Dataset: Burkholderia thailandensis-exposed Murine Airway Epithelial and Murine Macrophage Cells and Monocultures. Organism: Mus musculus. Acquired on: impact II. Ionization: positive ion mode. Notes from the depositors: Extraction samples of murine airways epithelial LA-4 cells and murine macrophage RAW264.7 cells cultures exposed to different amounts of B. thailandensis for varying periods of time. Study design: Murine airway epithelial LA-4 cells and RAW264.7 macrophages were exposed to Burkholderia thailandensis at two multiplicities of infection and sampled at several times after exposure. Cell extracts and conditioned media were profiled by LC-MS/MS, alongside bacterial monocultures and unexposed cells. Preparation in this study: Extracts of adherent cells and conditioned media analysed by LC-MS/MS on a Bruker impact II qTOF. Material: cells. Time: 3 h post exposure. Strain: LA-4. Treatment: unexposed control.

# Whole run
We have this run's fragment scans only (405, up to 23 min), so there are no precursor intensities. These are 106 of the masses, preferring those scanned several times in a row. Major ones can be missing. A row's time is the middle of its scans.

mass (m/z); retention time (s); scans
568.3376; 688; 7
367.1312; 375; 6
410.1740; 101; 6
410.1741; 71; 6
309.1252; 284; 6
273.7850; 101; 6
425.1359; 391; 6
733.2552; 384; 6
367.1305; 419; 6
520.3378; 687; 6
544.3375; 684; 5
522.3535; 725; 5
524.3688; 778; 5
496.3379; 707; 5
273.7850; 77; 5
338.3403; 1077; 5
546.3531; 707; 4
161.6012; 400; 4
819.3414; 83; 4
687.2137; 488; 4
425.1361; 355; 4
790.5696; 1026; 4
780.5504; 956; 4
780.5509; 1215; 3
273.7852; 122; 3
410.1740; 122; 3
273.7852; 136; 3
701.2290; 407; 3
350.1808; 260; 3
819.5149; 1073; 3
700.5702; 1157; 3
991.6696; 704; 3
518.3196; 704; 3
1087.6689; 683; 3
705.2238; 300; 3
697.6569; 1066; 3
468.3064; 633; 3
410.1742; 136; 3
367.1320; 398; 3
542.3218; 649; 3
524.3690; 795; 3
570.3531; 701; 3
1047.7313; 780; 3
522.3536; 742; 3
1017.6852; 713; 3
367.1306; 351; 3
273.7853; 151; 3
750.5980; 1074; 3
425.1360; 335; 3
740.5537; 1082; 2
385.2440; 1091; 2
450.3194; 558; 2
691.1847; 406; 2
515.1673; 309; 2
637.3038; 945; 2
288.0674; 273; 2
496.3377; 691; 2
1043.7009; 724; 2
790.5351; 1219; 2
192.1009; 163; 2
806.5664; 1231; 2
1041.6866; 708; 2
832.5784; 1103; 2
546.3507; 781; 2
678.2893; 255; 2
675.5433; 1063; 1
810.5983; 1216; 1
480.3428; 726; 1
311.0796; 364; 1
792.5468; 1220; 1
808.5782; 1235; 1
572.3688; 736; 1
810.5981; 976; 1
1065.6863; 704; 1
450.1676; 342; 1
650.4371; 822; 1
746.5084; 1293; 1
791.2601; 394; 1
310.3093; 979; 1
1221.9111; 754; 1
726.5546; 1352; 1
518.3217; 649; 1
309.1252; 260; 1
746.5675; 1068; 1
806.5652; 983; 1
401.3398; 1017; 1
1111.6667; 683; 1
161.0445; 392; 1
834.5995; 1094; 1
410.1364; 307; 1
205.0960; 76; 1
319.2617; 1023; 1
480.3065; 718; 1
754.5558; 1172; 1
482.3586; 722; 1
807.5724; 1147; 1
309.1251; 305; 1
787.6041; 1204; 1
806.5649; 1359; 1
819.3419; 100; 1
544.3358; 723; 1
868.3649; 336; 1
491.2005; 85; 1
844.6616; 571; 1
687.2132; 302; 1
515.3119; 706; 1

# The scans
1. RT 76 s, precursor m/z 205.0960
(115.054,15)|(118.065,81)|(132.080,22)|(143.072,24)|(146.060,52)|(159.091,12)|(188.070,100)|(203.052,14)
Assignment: C11H12N2O2, seen as [M+H]+. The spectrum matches Tryptophan, NC(Cc1c[nH]c2ccccc12)C(=O)O (MSI level 2). Class: Organoheterocyclic compounds > Indoles and derivatives.
Annotated peaks:
115.054 C9H7+ (C2H6N2O2 lost)
118.065 C8H8N+ from *c1c[nH]c2ccccc12
132.080 C9H10N+ from *Cc1c[nH]c2ccccc12
143.072 C10H9N+•
146.060 C9H8NO+ (C2H5NO lost)
159.091 C10H11N2+ tryptophan immonium
188.070 C11H10NO2+ (NH3 lost)

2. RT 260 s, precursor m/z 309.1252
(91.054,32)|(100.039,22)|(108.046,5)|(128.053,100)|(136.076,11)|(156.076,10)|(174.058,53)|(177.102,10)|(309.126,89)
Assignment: [M+H]+ of C15H20N2O3S, probably benzylpenilloic acid, CC1(C)SC(CNC(=O)Cc2ccccc2)NC1C(=O)O. Likely class: Carboxylic acids and derivatives.
Annotated peaks:
91.054 C7H7+ benzyl/tropylium
100.039 C4H6NO2+
128.053 C6H10NS+ (C9H11NO3 lost)
136.076 C8H10NO+ from *NC(=O)Cc1ccccc1
174.058 C7H12NO2S+ from *CC1NC(C(=O)O)C(C)(C)S1
177.102 C10H13N2O+ (C5H8O2S lost)
309.126 C15H21N2O3S+ (precursor)
Ranked candidates for C15H20N2O3S [M+H]+:
0.77 benzylpenilloic acid, CC1(C)SC(CNC(=O)Cc2ccccc2)NC1C(=O)O
0.23 something else

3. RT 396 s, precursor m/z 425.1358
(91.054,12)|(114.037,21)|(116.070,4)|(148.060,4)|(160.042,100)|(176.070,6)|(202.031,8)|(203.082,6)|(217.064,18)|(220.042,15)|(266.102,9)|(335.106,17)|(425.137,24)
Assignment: [M+H]+ of C19H24N2O7S; a weak lead is Furbucillin, CC(C)CC(OC(=O)c1ccco1)C(=O)NC1C(=O)N2C1SC(C)(C)C2C(=O)O or something close to it. A better scan would help confirm this.
Annotated peaks:
91.054 C7H7+
114.037 C5H8NS+
116.070 C5H10NO2+
148.060 C5H10NO4+
160.042 C6H10NO2S+
176.070 C10H10NO2+
202.031 C11H8NOS+
203.082 C11H11N2O2+
220.042 C11H10NO2S+
266.102 C13H16NO5+ (C6H9NO2S lost)
425.137 C19H25N2O7S+ (precursor)

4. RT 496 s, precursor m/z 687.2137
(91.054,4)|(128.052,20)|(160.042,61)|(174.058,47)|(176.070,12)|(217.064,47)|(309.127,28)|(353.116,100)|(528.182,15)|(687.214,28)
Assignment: [M+H]+ of C32H38N4O9S2; a weak lead is CC1(C)SC(C(NC(=O)Cc2ccccc2)C(=O)N2C(C(NC(=O)Cc3ccccc3)C(=O)O)SC(C)(C)C2C(=O)O)NC1C(=O)O or something close to it.
Annotated peaks:
91.054 C7H7+
128.052 C6H10NS+
160.042 C6H10NO2S+
174.058 C7H12NO2S+
176.070 C10H10NO2+
309.127 C23H17O+
687.214 C32H39N4O9S2+ (precursor)

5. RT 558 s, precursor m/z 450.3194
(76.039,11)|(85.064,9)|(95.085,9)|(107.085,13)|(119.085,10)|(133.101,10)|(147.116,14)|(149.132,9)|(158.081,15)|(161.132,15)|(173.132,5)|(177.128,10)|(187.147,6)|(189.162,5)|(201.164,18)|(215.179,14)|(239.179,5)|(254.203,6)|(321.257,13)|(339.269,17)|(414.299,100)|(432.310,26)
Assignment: [M+H]+ of C26H43NO5. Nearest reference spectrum Glycoursodeoxycholic acid, CC(CCC(=O)NCC(=O)O)C1CCC2C3C(O)CC4CC(O)CCC4(C)C3CCC12C; the fit is partial, so an isomer is as likely. The isomer glycodeoxycholic acid (CC(CCC(=O)NCC(=O)O)C1CCC2C3CCC4CC(O)CCC4(C)C3CC(O)C12C) fits about as well. Compound class: Steroids and steroid derivatives.
Annotated peaks:
76.039 C2H6NO2+
85.064 C5H9O+
95.085 C7H11+
107.085 C8H11+
119.085 C9H11+
133.101 C10H13+
147.116 C11H15+
149.132 C11H17+
158.081 C7H12NO3+
161.132 C12H17+
173.132 C13H17+
177.128 C12H17O+
187.147 C14H19+
189.162 C14H21+
201.164 C15H21+
215.179 C16H23+
239.179 C18H23+
321.257 C24H33+
414.299 C26H40NO3+ (2 H2O lost)
432.310 C26H42NO4+ (H2O lost)

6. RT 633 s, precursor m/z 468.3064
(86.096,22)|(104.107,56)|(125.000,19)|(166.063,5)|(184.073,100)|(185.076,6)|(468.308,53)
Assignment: Fragments are those of a lysophosphatidylcholine. Mass fits LPC 14:0, C22H46NO7P, as [M+H]+. Branching and the place of the chain on the backbone are not determined.
Annotated peaks:
86.096 C5H12N+
104.107 C5H14NO+
125.000 C2H6O4P+
166.063 C5H13NO3P+
468.308 C22H47NO7P+ (precursor)

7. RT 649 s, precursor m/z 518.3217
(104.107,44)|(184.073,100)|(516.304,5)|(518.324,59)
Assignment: Likely the lipid LPC 18:3 (C26H48NO7P, [M+H]+).
Annotated peaks:
104.107 C5H14NO+
518.324 C26H49NO7P+ (precursor)

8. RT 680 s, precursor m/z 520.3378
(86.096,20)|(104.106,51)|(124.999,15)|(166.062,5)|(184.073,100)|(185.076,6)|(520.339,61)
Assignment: LPC 18:2, C26H50NO7P, [M+H]+; lysophosphatidylcholine by its class-specific fragments.
Annotated peaks:
86.096 C5H12N+
104.106 C5H14NO+
124.999 C2H6O4P+
166.062 C5H13NO3P+
520.339 C26H51NO7P+ (precursor)

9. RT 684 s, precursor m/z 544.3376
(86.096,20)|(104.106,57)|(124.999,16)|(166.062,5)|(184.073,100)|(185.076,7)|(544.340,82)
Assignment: Level 3: LPC 20:4 | C28H50NO7P | [M+H]+.
Annotated peaks:
86.096 C5H12N+
104.106 C5H14NO+
124.999 C2H6O4P+
166.062 C5H13NO3P+
544.340 C28H51NO7P+ (precursor)

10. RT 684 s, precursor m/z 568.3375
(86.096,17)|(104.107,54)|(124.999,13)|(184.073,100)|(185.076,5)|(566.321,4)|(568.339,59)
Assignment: Level 3: LPC 22:6 | C30H50NO7P | [M+H]+.
Annotated peaks:
86.096 C5H12N+
104.107 C5H14NO+
124.999 C2H6O4P+
568.339 C30H51NO7P+ (precursor)

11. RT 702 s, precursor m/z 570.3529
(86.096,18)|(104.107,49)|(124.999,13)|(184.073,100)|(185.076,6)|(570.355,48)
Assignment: lysophosphatidylcholine; LPC 22:5; C30H52NO7P; [M+H]+.
Annotated peaks:
86.096 C5H12N+
104.107 C5H14NO+
124.999 C2H6O4P+
570.355 C30H53NO7P+ (precursor)

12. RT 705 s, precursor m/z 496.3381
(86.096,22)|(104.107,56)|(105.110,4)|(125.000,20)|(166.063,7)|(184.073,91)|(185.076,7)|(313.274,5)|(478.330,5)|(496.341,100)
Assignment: LPC 16:0, C24H50NO7P, [M+H]+; lysophosphatidylcholine by its class-specific fragments.
Annotated peaks:
86.096 C5H12N+
104.107 C5H14NO+
125.000 C2H6O4P+
166.063 C5H13NO3P+
496.341 C24H51NO7P+ (precursor)

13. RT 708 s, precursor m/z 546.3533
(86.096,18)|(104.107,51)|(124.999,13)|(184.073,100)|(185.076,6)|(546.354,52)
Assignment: Level 3: LPC 20:3 | C28H52NO7P | [M+H]+.
Annotated peaks:
86.096 C5H12N+
104.107 C5H14NO+
124.999 C2H6O4P+
546.354 C28H53NO7P+ (precursor)

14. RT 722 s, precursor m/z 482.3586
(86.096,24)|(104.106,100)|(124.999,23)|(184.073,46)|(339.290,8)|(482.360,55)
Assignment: Likely the lipid LPC O-16:0 (C24H52NO6P, [M+H]+).
Annotated peaks:
86.096 C5H12N+
104.106 C5H14NO+
124.999 C2H6O4P+
482.360 C24H53NO6P+ (precursor)

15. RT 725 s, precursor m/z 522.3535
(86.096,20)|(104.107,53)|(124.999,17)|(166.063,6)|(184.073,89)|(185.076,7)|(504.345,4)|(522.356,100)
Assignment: [M+H]+ of LPC 18:1, C26H52NO7P (rule-based lipid annotation).
Annotated peaks:
86.096 C5H12N+
104.107 C5H14NO+
124.999 C2H6O4P+
166.063 C5H13NO3P+
522.356 C26H53NO7P+ (precursor)

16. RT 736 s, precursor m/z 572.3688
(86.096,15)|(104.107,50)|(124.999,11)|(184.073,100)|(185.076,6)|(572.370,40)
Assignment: Fragments are those of a lysophosphatidylcholine. Mass fits LPC 22:4, C30H54NO7P, as [M+H]+.
Annotated peaks:
86.096 C5H12N+
104.107 C5H14NO+
124.999 C2H6O4P+
572.370 C30H55NO7P+ (precursor)

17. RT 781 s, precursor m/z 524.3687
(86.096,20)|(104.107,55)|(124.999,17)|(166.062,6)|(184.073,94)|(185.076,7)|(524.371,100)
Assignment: [M+H]+ of LPC 18:0, C26H54NO7P (rule-based lipid annotation).
Annotated peaks:
86.096 C5H12N+
104.107 C5H14NO+
124.999 C2H6O4P+
166.062 C5H13NO3P+
524.371 C26H55NO7P+ (precursor)

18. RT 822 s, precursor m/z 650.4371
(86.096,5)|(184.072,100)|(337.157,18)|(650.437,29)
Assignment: Likely the lipid PC 25:1;O (C33H64NO9P, [M+H]+).
Annotated peaks:
86.096 C5H12N+
650.437 C33H65NO9P+ (precursor)

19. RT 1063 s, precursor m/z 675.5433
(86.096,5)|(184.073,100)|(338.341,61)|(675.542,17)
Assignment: sphingomyelin; SM 32:1;O2; C37H75N2O6P; [M+H]+.
Annotated peaks:
86.096 C5H12N+
338.341 C22H44NO+
675.542 C37H76N2O6P+ (precursor)

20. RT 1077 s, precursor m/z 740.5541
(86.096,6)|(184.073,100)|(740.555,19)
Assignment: Tentatively the lipid PC O-34:4 (C42H78NO7P, [M+H]+).
Annotated peaks:
86.096 C5H12N+
740.555 C42H79NO7P+ (precursor)

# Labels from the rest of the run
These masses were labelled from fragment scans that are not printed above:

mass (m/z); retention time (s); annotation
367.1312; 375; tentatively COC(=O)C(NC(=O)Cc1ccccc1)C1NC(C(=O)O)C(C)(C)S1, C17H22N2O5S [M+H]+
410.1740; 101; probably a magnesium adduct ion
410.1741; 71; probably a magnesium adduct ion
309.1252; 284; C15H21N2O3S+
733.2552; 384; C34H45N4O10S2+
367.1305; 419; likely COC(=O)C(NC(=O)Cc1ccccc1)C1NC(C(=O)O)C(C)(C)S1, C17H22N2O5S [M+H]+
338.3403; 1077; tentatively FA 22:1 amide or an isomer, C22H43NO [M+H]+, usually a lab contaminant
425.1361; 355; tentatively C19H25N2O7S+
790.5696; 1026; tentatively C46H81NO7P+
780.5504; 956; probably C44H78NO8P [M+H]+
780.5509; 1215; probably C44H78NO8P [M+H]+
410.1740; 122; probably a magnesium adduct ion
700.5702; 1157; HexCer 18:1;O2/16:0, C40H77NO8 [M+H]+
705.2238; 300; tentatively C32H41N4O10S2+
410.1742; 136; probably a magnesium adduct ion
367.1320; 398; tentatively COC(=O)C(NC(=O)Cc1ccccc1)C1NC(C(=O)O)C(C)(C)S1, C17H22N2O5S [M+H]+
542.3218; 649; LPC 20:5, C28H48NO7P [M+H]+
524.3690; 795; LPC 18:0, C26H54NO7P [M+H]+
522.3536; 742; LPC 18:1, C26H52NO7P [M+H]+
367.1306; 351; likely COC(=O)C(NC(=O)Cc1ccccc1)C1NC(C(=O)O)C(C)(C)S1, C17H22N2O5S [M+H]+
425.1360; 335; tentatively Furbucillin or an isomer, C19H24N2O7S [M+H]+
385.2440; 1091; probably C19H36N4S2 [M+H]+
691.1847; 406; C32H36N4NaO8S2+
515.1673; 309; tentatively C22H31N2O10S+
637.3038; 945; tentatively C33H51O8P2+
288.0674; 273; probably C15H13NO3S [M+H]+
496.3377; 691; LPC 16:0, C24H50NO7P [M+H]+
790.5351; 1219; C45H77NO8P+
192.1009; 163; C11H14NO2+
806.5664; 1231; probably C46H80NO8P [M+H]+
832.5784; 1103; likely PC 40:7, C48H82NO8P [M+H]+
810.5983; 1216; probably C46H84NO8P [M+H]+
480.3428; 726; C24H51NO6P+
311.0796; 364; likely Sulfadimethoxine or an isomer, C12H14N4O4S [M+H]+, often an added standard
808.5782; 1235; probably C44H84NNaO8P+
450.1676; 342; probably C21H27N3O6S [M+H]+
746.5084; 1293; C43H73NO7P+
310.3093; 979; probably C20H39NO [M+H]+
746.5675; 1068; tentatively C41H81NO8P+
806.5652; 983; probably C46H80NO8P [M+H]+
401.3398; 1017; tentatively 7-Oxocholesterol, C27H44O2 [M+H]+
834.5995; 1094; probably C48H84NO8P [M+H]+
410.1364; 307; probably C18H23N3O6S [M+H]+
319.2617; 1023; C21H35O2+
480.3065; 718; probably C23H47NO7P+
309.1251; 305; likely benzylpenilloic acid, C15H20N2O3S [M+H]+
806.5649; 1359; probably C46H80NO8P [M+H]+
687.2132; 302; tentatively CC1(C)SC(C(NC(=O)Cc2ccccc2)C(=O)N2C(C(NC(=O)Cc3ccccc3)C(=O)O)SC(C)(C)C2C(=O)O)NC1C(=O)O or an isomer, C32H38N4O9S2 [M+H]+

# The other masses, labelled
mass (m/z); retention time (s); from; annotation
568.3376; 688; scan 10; LPC 22:6, C30H50NO7P [M+H]+
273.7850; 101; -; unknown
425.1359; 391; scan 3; tentatively Furbucillin or an isomer, C19H24N2O7S [M+H]+
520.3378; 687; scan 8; LPC 18:2, C26H50NO7P [M+H]+
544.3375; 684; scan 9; LPC 20:4, C28H50NO7P [M+H]+
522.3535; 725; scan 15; LPC 18:1, C26H52NO7P [M+H]+
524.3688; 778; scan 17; LPC 18:0, C26H54NO7P [M+H]+
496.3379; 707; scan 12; LPC 16:0, C24H50NO7P [M+H]+
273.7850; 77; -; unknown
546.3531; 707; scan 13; LPC 20:3, C28H52NO7P [M+H]+
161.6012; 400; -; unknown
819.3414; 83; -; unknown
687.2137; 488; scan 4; tentatively CC1(C)SC(C(NC(=O)Cc2ccccc2)C(=O)N2C(C(NC(=O)Cc3ccccc3)C(=O)O)SC(C)(C)C2C(=O)O)NC1C(=O)O or an isomer, C32H38N4O9S2 [M+H]+
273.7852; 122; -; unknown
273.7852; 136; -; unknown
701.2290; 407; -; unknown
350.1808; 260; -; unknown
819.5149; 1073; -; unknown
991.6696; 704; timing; probably [2M+H]+ of the molecule that gives 496.3379 (LPC 16:0)
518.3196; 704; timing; probably [M+Na]+ of the molecule that gives 496.3379 (LPC 16:0)
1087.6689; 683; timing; probably [2M+H]+ of the molecule that gives 544.3375 (LPC 20:4)
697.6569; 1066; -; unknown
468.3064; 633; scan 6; LPC 14:0, C22H46NO7P [M+H]+
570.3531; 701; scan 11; LPC 22:5, C30H52NO7P [M+H]+
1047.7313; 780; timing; probably [2M+H]+ of the molecule that gives 524.3688 (LPC 18:0)
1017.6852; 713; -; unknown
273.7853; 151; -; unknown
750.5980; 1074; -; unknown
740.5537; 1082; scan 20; tentatively PC O-34:4, C42H78NO7P [M+H]+
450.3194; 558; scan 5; tentatively Glycoursodeoxycholic acid or an isomer, C26H43NO5 [M+H]+
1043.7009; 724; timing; probably [2M+H]+ of the molecule that gives 522.3535 (LPC 18:1)
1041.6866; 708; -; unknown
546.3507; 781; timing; probably [M+Na]+ of the molecule that gives 524.3688 (LPC 18:0)
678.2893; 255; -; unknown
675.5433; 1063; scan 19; SM 32:1;O2, C37H75N2O6P [M+H]+
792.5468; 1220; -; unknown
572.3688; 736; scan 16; LPC 22:4, C30H54NO7P [M+H]+
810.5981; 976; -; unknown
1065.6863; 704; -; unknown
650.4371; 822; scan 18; likely PC 25:1;O, C33H64NO9P [M+H]+
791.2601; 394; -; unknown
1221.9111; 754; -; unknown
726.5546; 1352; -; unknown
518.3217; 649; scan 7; likely LPC 18:3, C26H48NO7P [M+H]+
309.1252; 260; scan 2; likely benzylpenilloic acid, C15H20N2O3S [M+H]+
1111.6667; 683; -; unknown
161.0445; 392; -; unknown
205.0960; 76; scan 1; putatively Tryptophan, C11H12N2O2 [M+H]+
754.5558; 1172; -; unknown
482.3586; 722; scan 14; likely LPC O-16:0, C24H52NO6P [M+H]+
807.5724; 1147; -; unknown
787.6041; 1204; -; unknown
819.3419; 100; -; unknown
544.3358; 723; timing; probably [M+Na]+ of the molecule that gives 522.3535 (LPC 18:1)
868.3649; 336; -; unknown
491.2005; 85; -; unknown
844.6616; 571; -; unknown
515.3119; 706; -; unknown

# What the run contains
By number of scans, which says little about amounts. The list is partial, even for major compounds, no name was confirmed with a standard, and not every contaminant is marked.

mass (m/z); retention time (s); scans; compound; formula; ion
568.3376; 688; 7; LPC 22:6; C30H50NO7P; [M+H]+
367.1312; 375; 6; tentatively COC(=O)C(NC(=O)Cc1ccccc1)C1NC(C(=O)O)C(C)(C)S1; C17H22N2O5S; [M+H]+
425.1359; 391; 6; tentatively Furbucillin or an isomer; C19H24N2O7S; [M+H]+
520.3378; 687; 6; LPC 18:2; C26H50NO7P; [M+H]+
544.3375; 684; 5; LPC 20:4; C28H50NO7P; [M+H]+
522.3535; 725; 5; LPC 18:1; C26H52NO7P; [M+H]+
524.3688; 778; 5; LPC 18:0; C26H54NO7P; [M+H]+
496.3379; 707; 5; LPC 16:0; C24H50NO7P; [M+H]+
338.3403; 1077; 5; tentatively FA 22:1 amide or an isomer, usually a lab contaminant; C22H43NO; [M+H]+
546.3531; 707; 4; LPC 20:3; C28H52NO7P; [M+H]+
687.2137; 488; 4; tentatively CC1(C)SC(C(NC(=O)Cc2ccccc2)C(=O)N2C(C(NC(=O)Cc3ccccc3)C(=O)O)SC(C)(C)C2C(=O)O)NC1C(=O)O or an isomer; C32H38N4O9S2; [M+H]+
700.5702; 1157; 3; HexCer 18:1;O2/16:0; C40H77NO8; [M+H]+
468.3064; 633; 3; LPC 14:0; C22H46NO7P; [M+H]+
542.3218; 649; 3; LPC 20:5; C28H48NO7P; [M+H]+
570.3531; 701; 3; LPC 22:5; C30H52NO7P; [M+H]+
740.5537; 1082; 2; tentatively PC O-34:4; C42H78NO7P; [M+H]+
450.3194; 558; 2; tentatively Glycoursodeoxycholic acid or an isomer; C26H43NO5; [M+H]+
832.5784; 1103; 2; likely PC 40:7; C48H82NO8P; [M+H]+
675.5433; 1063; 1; SM 32:1;O2; C37H75N2O6P; [M+H]+
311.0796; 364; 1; likely Sulfadimethoxine or an isomer, often an added standard; C12H14N4O4S; [M+H]+
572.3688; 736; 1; LPC 22:4; C30H54NO7P; [M+H]+
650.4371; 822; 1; likely PC 25:1;O; C33H64NO9P; [M+H]+
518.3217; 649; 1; likely LPC 18:3; C26H48NO7P; [M+H]+
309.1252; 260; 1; likely benzylpenilloic acid; C15H20N2O3S; [M+H]+
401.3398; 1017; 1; tentatively 7-Oxocholesterol; C27H44O2; [M+H]+
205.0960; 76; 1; putatively Tryptophan; C11H12N2O2; [M+H]+
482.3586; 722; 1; likely LPC O-16:0; C24H52NO6P; [M+H]+